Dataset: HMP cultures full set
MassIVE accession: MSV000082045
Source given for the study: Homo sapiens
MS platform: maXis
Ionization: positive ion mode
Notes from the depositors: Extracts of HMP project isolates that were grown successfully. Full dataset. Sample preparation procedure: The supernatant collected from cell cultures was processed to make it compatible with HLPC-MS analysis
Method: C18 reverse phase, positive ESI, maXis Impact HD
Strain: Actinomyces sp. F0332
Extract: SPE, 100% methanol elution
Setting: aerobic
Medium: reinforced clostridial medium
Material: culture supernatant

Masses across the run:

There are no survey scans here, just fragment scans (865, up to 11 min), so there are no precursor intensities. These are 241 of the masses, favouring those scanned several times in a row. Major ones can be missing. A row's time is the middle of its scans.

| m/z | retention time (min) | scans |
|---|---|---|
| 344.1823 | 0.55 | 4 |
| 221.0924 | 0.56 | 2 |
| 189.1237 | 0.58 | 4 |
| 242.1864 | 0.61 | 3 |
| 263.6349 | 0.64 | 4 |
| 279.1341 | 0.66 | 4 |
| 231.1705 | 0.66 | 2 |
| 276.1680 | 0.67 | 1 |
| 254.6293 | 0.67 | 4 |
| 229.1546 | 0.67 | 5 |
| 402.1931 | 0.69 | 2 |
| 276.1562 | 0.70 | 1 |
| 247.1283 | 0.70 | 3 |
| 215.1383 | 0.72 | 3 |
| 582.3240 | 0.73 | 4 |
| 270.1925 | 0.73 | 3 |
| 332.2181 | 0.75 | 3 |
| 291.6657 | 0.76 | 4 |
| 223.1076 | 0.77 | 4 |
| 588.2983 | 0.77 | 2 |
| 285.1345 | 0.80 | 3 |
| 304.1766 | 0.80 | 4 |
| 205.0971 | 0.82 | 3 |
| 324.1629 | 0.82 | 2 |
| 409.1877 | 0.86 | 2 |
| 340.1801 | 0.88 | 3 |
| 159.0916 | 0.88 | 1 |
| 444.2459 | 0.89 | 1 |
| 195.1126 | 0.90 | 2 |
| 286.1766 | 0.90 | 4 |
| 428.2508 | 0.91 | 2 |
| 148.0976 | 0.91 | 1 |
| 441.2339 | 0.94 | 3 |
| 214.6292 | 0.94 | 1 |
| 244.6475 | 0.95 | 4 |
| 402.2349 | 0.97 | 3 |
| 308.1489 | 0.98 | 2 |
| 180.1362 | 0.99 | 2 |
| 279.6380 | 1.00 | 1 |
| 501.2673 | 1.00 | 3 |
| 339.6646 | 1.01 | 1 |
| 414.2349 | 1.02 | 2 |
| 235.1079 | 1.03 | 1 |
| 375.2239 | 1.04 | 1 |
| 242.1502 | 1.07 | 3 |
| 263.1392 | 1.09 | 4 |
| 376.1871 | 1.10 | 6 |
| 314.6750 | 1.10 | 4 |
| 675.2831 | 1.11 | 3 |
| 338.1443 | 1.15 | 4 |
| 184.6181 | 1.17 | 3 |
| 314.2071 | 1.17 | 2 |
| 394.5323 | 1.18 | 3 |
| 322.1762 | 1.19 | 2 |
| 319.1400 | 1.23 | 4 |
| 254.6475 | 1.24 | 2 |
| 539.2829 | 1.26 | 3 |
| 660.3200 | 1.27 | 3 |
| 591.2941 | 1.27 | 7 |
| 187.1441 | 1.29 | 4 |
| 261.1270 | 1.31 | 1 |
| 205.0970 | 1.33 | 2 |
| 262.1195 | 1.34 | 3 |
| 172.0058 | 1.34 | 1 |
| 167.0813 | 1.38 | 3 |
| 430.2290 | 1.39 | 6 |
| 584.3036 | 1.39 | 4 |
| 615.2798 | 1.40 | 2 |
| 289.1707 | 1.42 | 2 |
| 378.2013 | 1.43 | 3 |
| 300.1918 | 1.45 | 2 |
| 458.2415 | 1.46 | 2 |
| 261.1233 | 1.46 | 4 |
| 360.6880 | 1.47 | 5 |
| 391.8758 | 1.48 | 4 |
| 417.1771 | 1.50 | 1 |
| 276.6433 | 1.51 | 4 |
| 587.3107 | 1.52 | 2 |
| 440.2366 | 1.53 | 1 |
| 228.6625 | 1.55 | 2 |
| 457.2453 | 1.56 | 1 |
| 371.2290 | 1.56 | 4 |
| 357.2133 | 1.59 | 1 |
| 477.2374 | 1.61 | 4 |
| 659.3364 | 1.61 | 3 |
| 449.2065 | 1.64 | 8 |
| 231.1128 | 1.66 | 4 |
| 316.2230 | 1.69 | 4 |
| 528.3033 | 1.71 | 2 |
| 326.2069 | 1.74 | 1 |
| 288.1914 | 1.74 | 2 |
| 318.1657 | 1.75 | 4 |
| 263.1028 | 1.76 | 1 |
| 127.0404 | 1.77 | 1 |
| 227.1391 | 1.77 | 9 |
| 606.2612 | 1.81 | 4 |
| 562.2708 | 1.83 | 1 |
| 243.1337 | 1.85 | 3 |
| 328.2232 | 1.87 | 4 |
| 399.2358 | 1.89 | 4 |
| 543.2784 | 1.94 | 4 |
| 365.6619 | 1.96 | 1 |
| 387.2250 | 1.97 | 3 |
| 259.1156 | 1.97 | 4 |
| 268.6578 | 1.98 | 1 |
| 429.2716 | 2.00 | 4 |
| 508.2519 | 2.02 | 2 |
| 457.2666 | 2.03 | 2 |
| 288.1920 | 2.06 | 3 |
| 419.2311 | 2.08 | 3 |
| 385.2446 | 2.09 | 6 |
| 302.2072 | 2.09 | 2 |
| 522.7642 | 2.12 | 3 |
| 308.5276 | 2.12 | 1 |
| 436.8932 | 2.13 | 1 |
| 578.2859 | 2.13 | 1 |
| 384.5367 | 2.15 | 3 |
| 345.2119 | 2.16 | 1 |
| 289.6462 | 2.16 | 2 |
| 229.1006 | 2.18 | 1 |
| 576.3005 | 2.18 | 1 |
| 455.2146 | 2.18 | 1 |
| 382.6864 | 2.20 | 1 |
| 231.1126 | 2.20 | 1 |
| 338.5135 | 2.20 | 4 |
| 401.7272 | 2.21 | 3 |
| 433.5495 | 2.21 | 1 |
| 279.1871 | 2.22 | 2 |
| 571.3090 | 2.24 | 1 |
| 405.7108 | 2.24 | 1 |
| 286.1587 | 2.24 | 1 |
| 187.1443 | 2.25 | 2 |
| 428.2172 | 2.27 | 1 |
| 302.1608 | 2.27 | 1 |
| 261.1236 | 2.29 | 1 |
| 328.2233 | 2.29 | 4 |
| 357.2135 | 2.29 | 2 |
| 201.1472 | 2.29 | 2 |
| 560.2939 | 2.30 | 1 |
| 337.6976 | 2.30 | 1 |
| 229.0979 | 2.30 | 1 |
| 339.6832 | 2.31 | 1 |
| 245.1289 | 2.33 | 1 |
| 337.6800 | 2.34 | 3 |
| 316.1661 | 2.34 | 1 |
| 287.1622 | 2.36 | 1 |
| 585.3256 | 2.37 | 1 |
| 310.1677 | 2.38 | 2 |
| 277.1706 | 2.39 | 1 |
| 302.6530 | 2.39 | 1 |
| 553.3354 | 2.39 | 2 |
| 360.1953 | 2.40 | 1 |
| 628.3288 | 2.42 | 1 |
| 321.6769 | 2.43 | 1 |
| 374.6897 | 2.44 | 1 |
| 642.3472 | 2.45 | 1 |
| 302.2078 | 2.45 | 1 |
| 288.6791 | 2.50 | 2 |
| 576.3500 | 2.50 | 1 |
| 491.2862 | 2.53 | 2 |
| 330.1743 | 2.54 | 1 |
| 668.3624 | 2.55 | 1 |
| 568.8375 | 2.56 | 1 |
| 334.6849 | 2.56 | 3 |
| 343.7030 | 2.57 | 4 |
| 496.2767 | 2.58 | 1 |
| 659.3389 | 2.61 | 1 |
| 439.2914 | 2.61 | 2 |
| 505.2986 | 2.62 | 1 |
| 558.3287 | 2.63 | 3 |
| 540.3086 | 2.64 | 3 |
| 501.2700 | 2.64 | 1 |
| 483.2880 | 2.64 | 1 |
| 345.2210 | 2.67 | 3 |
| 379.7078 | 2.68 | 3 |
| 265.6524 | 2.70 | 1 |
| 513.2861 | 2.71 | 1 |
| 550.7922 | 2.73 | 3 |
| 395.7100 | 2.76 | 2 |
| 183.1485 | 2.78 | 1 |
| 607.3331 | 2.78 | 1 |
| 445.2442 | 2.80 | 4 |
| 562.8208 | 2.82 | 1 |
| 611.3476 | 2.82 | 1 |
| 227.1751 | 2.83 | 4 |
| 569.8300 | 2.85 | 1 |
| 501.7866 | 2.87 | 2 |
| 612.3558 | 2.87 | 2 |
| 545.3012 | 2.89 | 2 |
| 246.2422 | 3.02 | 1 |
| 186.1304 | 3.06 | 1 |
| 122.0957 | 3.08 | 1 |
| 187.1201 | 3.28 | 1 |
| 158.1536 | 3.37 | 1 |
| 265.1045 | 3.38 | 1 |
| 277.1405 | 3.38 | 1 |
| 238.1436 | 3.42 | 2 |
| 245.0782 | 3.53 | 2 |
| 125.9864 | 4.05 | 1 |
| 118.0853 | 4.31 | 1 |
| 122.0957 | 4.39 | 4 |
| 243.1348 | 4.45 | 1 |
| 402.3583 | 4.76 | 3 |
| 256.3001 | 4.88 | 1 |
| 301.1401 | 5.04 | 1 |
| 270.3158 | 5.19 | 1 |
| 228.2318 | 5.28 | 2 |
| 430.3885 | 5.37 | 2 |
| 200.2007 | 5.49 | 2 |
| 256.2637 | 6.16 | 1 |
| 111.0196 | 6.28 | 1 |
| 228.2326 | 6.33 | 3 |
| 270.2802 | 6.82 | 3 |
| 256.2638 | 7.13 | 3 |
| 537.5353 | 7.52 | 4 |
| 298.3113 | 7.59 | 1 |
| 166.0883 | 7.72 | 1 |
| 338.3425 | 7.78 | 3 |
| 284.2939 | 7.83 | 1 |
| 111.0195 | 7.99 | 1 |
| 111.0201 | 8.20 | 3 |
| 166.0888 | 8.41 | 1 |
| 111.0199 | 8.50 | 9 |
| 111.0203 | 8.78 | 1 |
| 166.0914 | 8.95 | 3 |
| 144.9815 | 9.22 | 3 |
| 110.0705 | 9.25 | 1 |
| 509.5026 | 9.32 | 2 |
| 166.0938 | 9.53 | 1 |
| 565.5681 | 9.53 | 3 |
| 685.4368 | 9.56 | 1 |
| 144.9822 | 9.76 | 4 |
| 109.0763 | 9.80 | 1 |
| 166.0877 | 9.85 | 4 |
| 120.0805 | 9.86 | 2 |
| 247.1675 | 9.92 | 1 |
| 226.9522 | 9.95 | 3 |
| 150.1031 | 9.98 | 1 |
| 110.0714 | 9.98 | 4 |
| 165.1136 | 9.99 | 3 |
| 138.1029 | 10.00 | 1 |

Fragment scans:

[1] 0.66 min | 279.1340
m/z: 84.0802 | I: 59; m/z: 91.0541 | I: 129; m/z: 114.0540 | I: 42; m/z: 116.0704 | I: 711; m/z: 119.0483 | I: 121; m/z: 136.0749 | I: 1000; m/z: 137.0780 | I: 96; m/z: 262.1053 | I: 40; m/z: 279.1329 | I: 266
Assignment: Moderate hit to tyrosyl-proline, NC(Cc1ccc(O)cc1)C(=O)N1CCCC1C(=O)O; C14H18N2O4 as [M+H]+. The formula is firmer than the structure. (Carboxylic acids and derivatives)

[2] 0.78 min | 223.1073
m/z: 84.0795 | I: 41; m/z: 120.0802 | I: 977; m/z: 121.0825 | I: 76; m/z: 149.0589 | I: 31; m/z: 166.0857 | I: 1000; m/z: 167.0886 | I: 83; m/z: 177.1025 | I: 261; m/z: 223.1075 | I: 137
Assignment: [M+H]+ of Glycyl-L-phenylalanine (C11H14N2O3); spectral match. NCC(=O)NC(Cc1ccccc1)C(=O)O. (Carboxylic acids and derivatives)

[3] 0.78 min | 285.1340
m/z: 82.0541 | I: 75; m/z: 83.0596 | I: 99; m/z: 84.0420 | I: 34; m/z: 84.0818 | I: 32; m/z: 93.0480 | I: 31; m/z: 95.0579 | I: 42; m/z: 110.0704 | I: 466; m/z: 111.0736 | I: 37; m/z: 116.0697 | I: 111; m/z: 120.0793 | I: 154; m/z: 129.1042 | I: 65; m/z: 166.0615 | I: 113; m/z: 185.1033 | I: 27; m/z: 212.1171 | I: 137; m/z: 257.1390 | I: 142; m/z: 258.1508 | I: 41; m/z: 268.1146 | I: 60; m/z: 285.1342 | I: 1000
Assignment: Precursor loses CO to 257.1390. Tentatively CYCLO(-HIS-PHE), O=C1NC(Cc2cnc[nH]2)C(=O)NC1Cc1ccccc1 or a related isomer (C15H16N4O2, [M+H]+). Confidence 0.59. Likely class: Carboxylic acids and derivatives.

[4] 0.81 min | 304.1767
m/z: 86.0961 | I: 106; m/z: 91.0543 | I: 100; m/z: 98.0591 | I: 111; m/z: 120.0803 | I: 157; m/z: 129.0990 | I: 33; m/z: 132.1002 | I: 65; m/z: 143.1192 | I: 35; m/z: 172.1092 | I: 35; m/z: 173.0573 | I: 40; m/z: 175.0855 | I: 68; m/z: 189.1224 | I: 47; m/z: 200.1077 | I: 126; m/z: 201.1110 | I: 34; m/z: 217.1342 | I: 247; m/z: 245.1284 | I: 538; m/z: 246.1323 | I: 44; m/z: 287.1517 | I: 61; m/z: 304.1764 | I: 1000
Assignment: [M+H]+ of C15H21N5O2; probably N=C(N)NCCCC1NC(=O)C(Cc2ccccc2)NC1=O or a near isomer. Confidence 0.73. Likely class: Carboxylic acids and derivatives.

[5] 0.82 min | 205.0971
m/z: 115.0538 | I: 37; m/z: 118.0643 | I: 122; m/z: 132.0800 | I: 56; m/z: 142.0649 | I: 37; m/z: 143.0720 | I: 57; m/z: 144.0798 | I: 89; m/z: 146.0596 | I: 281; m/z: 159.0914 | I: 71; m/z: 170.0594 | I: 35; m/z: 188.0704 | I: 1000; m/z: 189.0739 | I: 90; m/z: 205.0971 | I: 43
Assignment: [M+H]+ of Tryptophan (C11H12N2O2); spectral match. NC(Cc1c[nH]c2ccccc12)C(=O)O The spectrum does not separate it from O=C(O)CNCc1c[nH]c2ccccc12. Compound class: Indoles and derivatives.

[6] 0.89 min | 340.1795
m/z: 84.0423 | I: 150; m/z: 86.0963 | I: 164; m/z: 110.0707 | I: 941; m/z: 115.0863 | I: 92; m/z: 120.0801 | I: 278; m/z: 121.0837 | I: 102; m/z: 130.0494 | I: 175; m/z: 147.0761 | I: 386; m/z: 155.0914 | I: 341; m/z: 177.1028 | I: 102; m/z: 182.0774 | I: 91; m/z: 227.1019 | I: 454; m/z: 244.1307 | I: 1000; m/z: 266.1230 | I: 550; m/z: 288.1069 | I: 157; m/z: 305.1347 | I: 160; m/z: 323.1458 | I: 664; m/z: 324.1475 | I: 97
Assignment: [M+H]+ of C18H21N5O2; probably Alogliptin, Cn1c(=O)cc(N2CCCC(N)C2)n(Cc2ccccc2C#N)c1=O or a near isomer. A better scan would help confirm this. Confidence 0.70.
Chance of each structure for C18H21N5O2 [M+H]+:
  Alogliptin, Cn1c(=O)cc(N2CCCC(N)C2)n(Cc2ccccc2C#N)c1=O (38%)
  other (62%)

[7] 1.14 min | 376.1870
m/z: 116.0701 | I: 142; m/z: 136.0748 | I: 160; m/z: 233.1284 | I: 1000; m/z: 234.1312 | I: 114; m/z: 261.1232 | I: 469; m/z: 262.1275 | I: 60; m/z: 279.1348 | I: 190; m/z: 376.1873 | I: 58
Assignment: [M+H]+ of C19H25N3O5; probably Pro-Tyr-Pro, O=C(NC(Cc1ccc(O)cc1)C(=O)N1CCCC1C(=O)O)C1CCCN1 or a near isomer. Confidence 0.74.

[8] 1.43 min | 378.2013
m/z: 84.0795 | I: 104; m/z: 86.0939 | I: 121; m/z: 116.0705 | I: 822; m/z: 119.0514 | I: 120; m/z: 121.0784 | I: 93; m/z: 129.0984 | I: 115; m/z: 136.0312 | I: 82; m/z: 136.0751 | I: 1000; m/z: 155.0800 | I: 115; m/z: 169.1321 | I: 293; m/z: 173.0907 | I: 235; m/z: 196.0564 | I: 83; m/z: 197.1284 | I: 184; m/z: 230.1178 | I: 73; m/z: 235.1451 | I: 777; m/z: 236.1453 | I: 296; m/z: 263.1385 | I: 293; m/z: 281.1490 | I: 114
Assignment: Tentatively Tyr-Val-Pro, CC(C)C(NC(=O)C(N)Cc1ccc(O)cc1)C(=O)N1CCCC1C(=O)O or a related isomer (C19H27N3O5, [M+H]+). Confidence 0.65. Likely class: Carboxylic acids and derivatives.

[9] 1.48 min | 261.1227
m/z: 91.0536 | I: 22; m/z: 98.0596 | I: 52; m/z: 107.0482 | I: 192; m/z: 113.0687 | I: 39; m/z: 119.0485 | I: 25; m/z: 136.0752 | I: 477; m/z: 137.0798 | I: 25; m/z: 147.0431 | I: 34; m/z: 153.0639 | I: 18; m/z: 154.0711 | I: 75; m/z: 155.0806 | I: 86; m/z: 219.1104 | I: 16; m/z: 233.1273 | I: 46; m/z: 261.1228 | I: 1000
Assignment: Losses: CO (carbon monoxide) to 233.1273. Diagnostic: 136.0752 tyrosine immonium, 107.0482 hydroxybenzyl. Formula C14H16N2O3, ion [M+H]+. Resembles cyclo(tyrosyl-prolyl) (C(c1ccc(O)cc1)C1N=C(O)C2CCCN2C1=O) but not peak for peak; possibly an isomer. Belongs to Carboxylic acids and derivatives.

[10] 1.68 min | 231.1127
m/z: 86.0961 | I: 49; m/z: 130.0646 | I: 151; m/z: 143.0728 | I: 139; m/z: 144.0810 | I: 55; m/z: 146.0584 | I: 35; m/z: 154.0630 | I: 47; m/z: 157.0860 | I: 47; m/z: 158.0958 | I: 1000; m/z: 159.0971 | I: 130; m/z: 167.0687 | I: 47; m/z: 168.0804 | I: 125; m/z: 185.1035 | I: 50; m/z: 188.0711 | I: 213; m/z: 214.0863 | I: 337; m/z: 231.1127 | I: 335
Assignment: [M+H]+ of Tetrahydroharman-3-carboxylic acid (C13H14N2O2); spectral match. CC1NC(C(=O)O)Cc2c1[nH]c1ccccc21. Class: Alkaloids and derivatives / Harmala alkaloids.

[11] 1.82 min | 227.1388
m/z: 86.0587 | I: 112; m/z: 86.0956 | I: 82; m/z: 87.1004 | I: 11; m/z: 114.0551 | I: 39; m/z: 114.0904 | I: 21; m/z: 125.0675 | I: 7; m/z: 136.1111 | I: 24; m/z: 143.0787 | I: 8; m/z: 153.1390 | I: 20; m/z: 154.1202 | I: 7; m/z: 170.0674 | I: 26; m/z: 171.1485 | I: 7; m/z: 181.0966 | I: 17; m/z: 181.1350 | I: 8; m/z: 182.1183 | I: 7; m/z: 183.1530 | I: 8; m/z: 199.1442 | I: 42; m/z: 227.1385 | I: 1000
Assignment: Assigned product ions: 199.1442 C10H19N2O2+, 136.1111 C9H14N+, 114.0904 C6H12NO+, 114.0551 C5H8NO2+, 86.0956 C5H12N+, 86.0587 C4H8NO+. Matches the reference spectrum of cyclo(L-Leu-L-4-Hyp). Formula C11H18N2O3, ion [M+H]+, structure CC(C)CC1NC(=O)C2CC(O)CN2C1=O. Isomers are not excluded. Belongs to Organic acids and derivatives / Carboxylic acids and derivatives.

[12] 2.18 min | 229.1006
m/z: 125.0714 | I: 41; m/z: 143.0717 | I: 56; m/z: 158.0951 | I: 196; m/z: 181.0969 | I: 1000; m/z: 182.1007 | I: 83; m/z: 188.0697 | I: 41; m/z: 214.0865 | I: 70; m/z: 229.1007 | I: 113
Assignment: Precursor loses CH4S to 181.0969. Assigned ions: 181.0969 C9H13N2O2+, 125.0714 C6H9N2O+. Tentatively cyclo(methionylpropyl), CSCCC1NC(=O)C2CCCN2C1=O or a related isomer (C10H16N2O2S, [M+H]+). Confidence 0.64. Likely class: Carboxylic acids and derivatives.

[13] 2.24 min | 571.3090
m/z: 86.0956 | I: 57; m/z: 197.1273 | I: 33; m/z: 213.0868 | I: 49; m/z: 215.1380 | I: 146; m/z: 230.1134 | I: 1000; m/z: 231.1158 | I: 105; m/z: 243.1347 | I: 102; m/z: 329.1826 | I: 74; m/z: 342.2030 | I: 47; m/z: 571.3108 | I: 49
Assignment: Tentatively CCC(C)C(NC(=O)C(N)CCC(=O)O)C(=O)NC(C(=O)N1CCCC1C(=O)NC(CC(N)=O)C(=O)O)C(C)C or a related isomer (C25H42N6O9, [M+H]+). Confidence 0.51.
Chance of each structure for C25H42N6O9 [M+H]+:
  CCC(C)C(NC(=O)C(N)CCC(=O)O)C(=O)NC(C(=O)N1CCCC1C(=O)NC(CC(N)=O)C(=O)O)C(C)C (13%)
  other (87%)

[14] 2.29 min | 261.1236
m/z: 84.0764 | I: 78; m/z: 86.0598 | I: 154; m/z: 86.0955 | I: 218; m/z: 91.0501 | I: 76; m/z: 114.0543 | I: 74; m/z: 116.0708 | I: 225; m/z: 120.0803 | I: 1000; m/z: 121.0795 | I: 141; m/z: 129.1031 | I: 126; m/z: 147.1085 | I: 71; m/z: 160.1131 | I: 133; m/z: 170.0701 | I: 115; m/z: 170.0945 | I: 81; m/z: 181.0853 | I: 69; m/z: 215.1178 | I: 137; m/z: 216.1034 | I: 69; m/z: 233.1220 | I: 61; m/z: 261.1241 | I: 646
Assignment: Precursor loses CH2O2 to 215.1178. Tentatively cyclo(Phe-4-Hyp), O=C1C(Cc2ccccc2)N=C(O)C2CC(O)CN12 (C14H16N2O3, [M+H]+). Confidence 0.54. Likely class: Carboxylic acids and derivatives.
Chance of each structure for C14H16N2O3 [M+H]+:
  cyclo(Phe-4-Hyp), O=C1C(Cc2ccccc2)N=C(O)C2CC(O)CN12 (54%)
  cyclo(-L-Phe-D-6-Hyp), O=C1C(Cc2ccccc2)N=C(O)C2(O)CCCN12 (10%)
  O=C1NC(Cc2ccccc2)C(=O)N2CCC(O)C12 (6%)
  3S-hydroxylcyclo(S-Pro-S-Phe), O=C1NC(Cc2ccccc2)C(=O)N2C(O)CCC12 (4%)
  other (26%)

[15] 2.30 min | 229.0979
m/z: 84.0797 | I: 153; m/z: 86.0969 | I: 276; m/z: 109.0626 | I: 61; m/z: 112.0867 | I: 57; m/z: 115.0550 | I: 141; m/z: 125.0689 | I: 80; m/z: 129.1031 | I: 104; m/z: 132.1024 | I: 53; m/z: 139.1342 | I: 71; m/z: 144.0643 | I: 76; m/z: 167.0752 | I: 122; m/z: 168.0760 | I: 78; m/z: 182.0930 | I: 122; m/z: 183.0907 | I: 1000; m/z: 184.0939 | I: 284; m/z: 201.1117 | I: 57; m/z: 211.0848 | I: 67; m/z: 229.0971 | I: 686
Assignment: Tentatively CC1=NC(C(=O)O)Cc2c1[nH]c1ccccc21 (C13H12N2O2, [M+H]+). A better scan would help confirm this. Confidence 0.56.
Chance of each structure for C13H12N2O2 [M+H]+:
  CC1=NC(C(=O)O)Cc2c1[nH]c1ccccc21 (56%)
  other (44%)

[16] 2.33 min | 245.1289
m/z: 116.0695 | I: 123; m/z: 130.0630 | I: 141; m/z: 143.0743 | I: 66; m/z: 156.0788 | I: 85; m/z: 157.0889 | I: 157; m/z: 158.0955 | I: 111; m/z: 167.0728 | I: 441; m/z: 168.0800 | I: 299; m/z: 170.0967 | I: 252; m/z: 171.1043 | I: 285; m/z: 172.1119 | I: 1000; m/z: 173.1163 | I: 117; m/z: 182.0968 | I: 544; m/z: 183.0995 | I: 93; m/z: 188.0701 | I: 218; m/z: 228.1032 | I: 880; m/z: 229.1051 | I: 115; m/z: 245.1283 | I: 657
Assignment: Precursor loses C2H5NO2 to 170.0967. Tentatively CC1(C)NC(C(=O)O)Cc2c1[nH]c1ccccc21 or a related isomer (C14H16N2O2, [M+H]+). Confidence 0.50.
Chance of each structure for C14H16N2O2 [M+H]+:
  CC1(C)NC(C(=O)O)Cc2c1[nH]c1ccccc21 (36%)
  CCC1NC(C(=O)O)Cc2c1[nH]c1ccccc21 (18%)
  other (46%)

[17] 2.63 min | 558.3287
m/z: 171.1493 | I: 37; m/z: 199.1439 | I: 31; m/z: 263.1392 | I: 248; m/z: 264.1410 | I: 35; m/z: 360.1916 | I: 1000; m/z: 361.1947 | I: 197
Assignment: Assigned ions: 360.1916 C19H26N3O4+, 263.1392 C14H19N2O3+. [M+H]+ of C29H43N5O6; probably CC(C)C(N)C(=O)NC(C(=O)N1CCCC1C(=O)N1CCCC1C(=O)NC(Cc1ccccc1)C(=O)O)C(C)C or a near isomer. Confidence 0.78. Likely class: Polypeptides.

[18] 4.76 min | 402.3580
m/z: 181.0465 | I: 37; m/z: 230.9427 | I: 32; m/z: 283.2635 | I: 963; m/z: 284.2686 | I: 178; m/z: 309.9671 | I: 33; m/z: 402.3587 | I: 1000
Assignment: Tentatively 2-hexadecanoyloxyethyl-bis(2-hydroxyethyl)-methylazanium, CCCCCCCCCCCCCCCC(=O)OCC[N+](C)(CCO)CCO or a related isomer (C23H48NO4, [M]+). Confidence 0.67.

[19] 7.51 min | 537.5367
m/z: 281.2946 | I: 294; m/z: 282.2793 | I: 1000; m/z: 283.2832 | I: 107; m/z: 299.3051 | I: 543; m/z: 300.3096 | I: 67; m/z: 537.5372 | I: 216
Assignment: Fragment formulas: 299.3051 C18H39N2O+, 282.2793 C18H36NO+, 281.2946 C18H37N2+. Tentatively N-[2-(hexadecanoylamino)ethyl]hexadecanamide, CCCCCCCCCCCCCCCC(=O)NCCNC(=O)CCCCCCCCCCCCCCC or a related isomer (C34H68N2O2, [M+H]+). Confidence 0.68. Likely class: Fatty Acyls.

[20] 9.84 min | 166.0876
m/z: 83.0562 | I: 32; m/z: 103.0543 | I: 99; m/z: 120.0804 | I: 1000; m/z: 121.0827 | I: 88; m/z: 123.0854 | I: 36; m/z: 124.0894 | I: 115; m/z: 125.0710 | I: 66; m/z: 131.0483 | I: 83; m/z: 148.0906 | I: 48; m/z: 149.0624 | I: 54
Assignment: Tentatively Phenylalanine, NC(Cc1ccccc1)C(=O)O (C9H11NO2, [M+H]+). A better scan would help confirm this. Confidence 0.55.
Chance of each structure for C9H11NO2 [M+H]+:
  Phenylalanine, NC(Cc1ccccc1)C(=O)O (55%)
  other (45%)

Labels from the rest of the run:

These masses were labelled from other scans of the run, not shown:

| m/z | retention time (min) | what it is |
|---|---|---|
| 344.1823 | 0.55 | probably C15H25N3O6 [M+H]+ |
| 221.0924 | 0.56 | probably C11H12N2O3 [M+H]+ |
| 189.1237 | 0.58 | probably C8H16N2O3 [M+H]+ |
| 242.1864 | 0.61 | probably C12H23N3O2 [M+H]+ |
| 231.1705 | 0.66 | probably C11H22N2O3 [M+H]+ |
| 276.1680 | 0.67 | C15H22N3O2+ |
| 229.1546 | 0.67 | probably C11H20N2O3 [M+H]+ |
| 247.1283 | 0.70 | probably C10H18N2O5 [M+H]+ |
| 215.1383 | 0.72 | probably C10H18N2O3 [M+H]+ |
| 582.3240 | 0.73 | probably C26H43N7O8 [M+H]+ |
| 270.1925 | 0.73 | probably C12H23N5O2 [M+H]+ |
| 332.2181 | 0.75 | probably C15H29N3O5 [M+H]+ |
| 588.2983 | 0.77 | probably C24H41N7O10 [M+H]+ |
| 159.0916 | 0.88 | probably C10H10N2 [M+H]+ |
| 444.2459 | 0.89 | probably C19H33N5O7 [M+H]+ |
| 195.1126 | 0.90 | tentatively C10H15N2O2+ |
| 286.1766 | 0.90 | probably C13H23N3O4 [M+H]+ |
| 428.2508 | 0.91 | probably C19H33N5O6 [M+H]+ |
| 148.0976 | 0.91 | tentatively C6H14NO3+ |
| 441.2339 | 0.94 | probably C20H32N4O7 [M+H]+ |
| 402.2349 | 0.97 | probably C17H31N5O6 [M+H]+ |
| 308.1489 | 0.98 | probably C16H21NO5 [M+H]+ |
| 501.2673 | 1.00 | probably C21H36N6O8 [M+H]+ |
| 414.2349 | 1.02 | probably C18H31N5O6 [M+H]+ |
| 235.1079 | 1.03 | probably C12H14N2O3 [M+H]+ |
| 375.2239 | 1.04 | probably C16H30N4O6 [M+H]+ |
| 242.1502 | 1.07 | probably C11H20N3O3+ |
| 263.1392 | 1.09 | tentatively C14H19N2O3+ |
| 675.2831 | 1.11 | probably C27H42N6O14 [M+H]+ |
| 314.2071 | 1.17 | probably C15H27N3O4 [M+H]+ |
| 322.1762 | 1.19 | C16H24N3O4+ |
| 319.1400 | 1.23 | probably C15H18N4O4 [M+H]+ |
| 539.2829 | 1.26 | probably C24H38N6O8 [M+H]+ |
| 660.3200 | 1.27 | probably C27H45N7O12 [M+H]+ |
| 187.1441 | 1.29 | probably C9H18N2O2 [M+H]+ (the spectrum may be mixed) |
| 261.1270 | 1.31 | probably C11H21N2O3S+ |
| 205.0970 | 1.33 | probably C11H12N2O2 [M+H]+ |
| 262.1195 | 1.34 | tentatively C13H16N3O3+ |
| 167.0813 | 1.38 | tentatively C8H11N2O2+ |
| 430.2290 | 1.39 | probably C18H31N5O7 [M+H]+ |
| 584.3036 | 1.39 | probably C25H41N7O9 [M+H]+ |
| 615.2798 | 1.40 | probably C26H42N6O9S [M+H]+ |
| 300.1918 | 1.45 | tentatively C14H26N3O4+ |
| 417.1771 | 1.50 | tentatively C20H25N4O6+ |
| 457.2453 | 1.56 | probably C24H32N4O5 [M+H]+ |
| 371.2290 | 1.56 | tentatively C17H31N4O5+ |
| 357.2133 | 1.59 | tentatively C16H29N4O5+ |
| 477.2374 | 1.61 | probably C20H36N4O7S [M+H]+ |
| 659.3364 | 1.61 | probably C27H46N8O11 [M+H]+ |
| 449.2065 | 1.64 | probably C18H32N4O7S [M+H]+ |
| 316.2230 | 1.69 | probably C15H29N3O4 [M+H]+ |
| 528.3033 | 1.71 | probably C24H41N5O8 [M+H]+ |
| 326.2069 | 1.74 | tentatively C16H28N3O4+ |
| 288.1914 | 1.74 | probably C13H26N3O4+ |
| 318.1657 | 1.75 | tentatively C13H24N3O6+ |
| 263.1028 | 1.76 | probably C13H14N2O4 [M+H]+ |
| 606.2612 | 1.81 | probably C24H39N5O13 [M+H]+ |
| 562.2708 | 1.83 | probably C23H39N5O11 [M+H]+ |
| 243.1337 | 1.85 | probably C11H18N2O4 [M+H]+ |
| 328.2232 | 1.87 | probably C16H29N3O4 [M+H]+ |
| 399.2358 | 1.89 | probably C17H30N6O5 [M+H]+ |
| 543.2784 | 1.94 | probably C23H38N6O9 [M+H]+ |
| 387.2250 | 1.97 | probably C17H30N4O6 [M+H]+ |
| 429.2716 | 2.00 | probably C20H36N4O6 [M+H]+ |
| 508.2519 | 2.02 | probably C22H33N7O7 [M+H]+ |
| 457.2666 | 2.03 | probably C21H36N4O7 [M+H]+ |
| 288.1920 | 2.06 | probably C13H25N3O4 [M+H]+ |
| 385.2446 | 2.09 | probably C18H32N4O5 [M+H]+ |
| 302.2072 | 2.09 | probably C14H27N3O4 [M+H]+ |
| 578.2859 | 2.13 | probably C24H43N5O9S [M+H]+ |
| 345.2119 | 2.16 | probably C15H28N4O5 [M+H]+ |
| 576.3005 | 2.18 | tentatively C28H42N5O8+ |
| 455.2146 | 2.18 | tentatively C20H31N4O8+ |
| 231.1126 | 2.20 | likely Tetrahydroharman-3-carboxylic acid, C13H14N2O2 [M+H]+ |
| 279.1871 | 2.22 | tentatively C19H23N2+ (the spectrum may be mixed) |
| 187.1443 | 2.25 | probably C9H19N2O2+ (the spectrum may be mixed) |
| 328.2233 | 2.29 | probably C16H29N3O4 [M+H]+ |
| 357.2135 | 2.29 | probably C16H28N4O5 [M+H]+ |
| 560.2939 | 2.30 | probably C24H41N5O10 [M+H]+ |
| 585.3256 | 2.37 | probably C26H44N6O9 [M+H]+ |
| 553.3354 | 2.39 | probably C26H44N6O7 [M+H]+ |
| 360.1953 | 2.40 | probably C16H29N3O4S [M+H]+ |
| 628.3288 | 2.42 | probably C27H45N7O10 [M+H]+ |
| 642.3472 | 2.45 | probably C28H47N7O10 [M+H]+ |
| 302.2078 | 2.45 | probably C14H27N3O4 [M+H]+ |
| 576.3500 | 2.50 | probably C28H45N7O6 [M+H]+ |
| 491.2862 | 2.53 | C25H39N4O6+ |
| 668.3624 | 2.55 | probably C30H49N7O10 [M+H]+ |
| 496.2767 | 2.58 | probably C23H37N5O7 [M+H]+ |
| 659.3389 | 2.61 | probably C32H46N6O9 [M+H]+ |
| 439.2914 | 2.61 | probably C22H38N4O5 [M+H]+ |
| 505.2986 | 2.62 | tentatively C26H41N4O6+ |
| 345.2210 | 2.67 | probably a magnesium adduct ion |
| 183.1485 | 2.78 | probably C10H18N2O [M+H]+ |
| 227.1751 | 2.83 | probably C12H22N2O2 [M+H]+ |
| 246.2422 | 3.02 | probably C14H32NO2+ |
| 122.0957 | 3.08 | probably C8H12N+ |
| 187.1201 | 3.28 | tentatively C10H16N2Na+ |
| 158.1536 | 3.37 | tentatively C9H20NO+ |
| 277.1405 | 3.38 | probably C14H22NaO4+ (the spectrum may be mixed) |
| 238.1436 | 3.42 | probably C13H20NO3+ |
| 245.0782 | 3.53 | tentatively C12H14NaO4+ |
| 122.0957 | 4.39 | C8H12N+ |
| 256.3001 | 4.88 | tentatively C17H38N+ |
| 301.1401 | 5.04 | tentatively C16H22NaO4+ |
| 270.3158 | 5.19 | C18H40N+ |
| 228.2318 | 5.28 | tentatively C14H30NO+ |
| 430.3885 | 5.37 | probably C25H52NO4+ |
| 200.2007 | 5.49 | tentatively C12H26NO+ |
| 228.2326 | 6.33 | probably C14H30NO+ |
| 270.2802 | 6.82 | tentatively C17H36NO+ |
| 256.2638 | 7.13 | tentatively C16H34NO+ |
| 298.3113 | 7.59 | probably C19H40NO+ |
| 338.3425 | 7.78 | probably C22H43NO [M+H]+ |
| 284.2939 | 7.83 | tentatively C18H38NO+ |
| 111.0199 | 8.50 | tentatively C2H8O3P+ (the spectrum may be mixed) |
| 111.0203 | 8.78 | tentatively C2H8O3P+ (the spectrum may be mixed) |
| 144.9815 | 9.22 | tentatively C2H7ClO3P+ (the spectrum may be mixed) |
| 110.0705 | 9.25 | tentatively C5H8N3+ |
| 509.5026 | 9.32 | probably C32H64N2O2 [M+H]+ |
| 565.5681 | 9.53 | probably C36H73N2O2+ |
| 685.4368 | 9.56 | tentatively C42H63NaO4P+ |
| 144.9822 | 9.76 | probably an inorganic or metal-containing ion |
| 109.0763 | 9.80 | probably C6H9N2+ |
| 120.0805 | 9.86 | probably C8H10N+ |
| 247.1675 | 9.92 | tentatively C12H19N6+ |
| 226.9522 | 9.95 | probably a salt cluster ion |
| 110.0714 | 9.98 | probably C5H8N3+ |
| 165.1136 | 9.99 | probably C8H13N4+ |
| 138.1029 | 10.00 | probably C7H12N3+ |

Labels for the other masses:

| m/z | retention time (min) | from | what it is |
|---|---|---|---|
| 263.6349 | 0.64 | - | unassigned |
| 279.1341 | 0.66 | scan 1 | tentatively tyrosyl-proline or an isomer, C14H18N2O4 [M+H]+ |
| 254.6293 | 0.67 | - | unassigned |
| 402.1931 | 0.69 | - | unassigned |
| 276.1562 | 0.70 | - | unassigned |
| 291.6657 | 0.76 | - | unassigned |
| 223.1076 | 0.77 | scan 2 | putatively Glycyl-L-phenylalanine, C11H14N2O3 [M+H]+ |
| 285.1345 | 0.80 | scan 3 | tentatively CYCLO(-HIS-PHE) or an isomer, C15H16N4O2 [M+H]+ |
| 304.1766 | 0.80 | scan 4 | likely N=C(N)NCCCC1NC(=O)C(Cc2ccccc2)NC1=O or an isomer, C15H21N5O2 [M+H]+ |
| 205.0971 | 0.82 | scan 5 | putatively Tryptophan or an isomer, C11H12N2O2 [M+H]+ |
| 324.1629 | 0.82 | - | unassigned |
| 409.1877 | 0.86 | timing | probably [2M+H]+ of the molecule that gives 205.0971 (putatively Tryptophan or an isomer) |
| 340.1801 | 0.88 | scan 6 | likely Alogliptin or an isomer, C18H21N5O2 [M+H]+ |
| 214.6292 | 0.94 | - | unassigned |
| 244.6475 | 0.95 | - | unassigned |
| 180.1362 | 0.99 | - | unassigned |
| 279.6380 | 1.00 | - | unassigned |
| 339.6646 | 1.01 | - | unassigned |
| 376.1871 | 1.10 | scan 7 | likely Pro-Tyr-Pro or an isomer, C19H25N3O5 [M+H]+ |
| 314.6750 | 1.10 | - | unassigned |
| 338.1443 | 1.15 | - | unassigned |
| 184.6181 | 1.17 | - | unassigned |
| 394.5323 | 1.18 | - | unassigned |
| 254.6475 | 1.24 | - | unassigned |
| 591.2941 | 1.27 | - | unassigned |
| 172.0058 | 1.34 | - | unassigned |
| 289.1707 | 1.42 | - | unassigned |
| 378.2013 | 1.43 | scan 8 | tentatively Tyr-Val-Pro or an isomer, C19H27N3O5 [M+H]+ |
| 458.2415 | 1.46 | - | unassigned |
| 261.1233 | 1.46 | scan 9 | tentatively cyclo(tyrosyl-prolyl) or an isomer, C14H16N2O3 [M+H]+ |
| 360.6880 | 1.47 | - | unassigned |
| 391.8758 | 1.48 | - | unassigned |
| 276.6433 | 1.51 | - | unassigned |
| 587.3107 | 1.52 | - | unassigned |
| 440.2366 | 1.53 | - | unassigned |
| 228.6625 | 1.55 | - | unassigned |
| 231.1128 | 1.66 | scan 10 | putatively Tetrahydroharman-3-carboxylic acid, C13H14N2O2 [M+H]+ |
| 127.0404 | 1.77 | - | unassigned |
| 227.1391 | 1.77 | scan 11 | putatively cyclo(L-Leu-L-4-Hyp) or an isomer, C11H18N2O3 [M+H]+ |
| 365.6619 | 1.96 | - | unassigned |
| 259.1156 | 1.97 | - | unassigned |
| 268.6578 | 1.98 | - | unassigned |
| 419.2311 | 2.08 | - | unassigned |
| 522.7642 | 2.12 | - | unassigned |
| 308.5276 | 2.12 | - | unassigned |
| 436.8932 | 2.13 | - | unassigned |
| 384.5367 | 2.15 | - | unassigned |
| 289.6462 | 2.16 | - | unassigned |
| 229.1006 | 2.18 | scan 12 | tentatively cyclo(methionylpropyl) or an isomer, C10H16N2O2S [M+H]+ |
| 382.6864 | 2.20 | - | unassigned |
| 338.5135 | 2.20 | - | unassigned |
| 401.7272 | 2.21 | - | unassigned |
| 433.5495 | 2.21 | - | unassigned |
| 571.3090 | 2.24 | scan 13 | tentatively CCC(C)C(NC(=O)C(N)CCC(=O)O)C(=O)NC(C(=O)N1CCCC1C(=O)NC(CC(N)=O)C(=O)O)C(C)C or an isomer, C25H42N6O9 [M+H]+ |
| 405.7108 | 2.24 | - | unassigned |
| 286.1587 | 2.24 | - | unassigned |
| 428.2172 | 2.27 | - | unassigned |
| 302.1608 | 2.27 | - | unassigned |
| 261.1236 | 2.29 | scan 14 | tentatively cyclo(Phe-4-Hyp), C14H16N2O3 [M+H]+ |
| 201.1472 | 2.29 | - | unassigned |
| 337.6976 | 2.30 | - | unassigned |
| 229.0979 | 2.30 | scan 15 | tentatively CC1=NC(C(=O)O)Cc2c1[nH]c1ccccc21, C13H12N2O2 [M+H]+ |
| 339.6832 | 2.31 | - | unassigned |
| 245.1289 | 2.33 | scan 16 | tentatively CC1(C)NC(C(=O)O)Cc2c1[nH]c1ccccc21 or an isomer, C14H16N2O2 [M+H]+ |
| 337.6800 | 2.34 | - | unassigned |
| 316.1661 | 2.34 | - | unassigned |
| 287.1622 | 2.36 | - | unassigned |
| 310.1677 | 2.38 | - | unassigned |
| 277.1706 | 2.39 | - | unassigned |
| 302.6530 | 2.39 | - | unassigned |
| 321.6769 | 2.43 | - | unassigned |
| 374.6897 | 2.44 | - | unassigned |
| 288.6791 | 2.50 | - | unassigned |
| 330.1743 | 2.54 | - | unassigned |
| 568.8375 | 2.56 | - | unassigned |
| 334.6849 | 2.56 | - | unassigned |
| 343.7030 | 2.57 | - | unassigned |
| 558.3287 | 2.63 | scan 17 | likely CC(C)C(N)C(=O)NC(C(=O)N1CCCC1C(=O)N1CCCC1C(=O)NC(Cc1ccccc1)C(=O)O)C(C)C or an isomer, C29H43N5O6 [M+H]+ |
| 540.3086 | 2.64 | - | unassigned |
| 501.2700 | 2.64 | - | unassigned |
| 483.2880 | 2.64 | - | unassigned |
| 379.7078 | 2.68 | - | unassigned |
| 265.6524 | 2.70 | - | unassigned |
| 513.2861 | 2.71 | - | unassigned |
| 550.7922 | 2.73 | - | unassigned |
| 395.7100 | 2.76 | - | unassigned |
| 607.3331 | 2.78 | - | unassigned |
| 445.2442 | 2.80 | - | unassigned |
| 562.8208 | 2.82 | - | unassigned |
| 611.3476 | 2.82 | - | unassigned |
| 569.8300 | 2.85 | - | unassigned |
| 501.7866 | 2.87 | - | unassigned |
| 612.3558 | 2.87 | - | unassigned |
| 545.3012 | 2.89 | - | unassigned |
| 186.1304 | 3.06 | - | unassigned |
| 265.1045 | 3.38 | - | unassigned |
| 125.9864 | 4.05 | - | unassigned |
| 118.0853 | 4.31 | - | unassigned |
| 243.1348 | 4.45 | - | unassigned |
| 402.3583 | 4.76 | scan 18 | tentatively 2-hexadecanoyloxyethyl-bis(2-hydroxyethyl)-methylazanium or an isomer, C23H48NO4 [M]+, usually a lab contaminant |
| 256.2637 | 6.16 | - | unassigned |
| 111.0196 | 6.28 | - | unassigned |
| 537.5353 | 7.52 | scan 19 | tentatively N-[2-(hexadecanoylamino)ethyl]hexadecanamide or an isomer, C34H68N2O2 [M+H]+, usually a lab contaminant |
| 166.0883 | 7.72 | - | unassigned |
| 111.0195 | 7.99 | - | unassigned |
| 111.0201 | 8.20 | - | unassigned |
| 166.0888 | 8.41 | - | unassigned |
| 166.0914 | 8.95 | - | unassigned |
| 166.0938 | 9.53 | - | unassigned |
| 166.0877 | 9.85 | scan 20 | tentatively Phenylalanine, C9H11NO2 [M+H]+ |
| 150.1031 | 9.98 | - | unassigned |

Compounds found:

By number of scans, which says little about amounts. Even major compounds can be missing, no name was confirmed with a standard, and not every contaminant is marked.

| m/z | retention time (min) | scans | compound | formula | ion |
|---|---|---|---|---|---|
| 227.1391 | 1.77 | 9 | putatively cyclo(L-Leu-L-4-Hyp) or an isomer | C11H18N2O3 | [M+H]+ |
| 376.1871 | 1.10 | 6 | likely Pro-Tyr-Pro or an isomer | C19H25N3O5 | [M+H]+ |
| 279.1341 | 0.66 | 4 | tentatively tyrosyl-proline or an isomer | C14H18N2O4 | [M+H]+ |
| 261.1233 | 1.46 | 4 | tentatively cyclo(tyrosyl-prolyl) or an isomer | C14H16N2O3 | [M+H]+ |
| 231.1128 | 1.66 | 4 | putatively Tetrahydroharman-3-carboxylic acid | C13H14N2O2 | [M+H]+ |
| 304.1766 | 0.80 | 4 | likely N=C(N)NCCCC1NC(=O)C(Cc2ccccc2)NC1=O or an isomer | C15H21N5O2 | [M+H]+ |
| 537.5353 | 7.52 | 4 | tentatively N-[2-(hexadecanoylamino)ethyl]hexadecanamide or an isomer, usually a lab contaminant | C34H68N2O2 | [M+H]+ |
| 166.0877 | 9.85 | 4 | tentatively Phenylalanine | C9H11NO2 | [M+H]+ |
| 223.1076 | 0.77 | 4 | putatively Glycyl-L-phenylalanine | C11H14N2O3 | [M+H]+ |
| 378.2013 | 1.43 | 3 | tentatively Tyr-Val-Pro or an isomer | C19H27N3O5 | [M+H]+ |
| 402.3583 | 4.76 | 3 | tentatively 2-hexadecanoyloxyethyl-bis(2-hydroxyethyl)-methylazanium or an isomer, usually a lab contaminant | C23H48NO4 | [M]+ |
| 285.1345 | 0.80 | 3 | tentatively CYCLO(-HIS-PHE) or an isomer | C15H16N4O2 | [M+H]+ |
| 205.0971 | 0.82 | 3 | putatively Tryptophan or an isomer | C11H12N2O2 | [M+H]+ |
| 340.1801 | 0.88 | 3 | likely Alogliptin or an isomer | C18H21N5O2 | [M+H]+ |
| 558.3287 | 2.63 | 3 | likely CC(C)C(N)C(=O)NC(C(=O)N1CCCC1C(=O)N1CCCC1C(=O)NC(Cc1ccccc1)C(=O)O)C(C)C or an isomer | C29H43N5O6 | [M+H]+ |
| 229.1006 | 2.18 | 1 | tentatively cyclo(methionylpropyl) or an isomer | C10H16N2O2S | [M+H]+ |
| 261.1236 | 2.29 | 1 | tentatively cyclo(Phe-4-Hyp) | C14H16N2O3 | [M+H]+ |
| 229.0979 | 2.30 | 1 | tentatively CC1=NC(C(=O)O)Cc2c1[nH]c1ccccc21 | C13H12N2O2 | [M+H]+ |
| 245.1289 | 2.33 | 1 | tentatively CC1(C)NC(C(=O)O)Cc2c1[nH]c1ccccc21 or an isomer | C14H16N2O2 | [M+H]+ |
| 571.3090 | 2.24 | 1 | tentatively CCC(C)C(NC(=O)C(N)CCC(=O)O)C(=O)NC(C(=O)N1CCCC1C(=O)NC(CC(N)=O)C(=O)O)C(C)C or an isomer | C25H42N6O9 | [M+H]+ |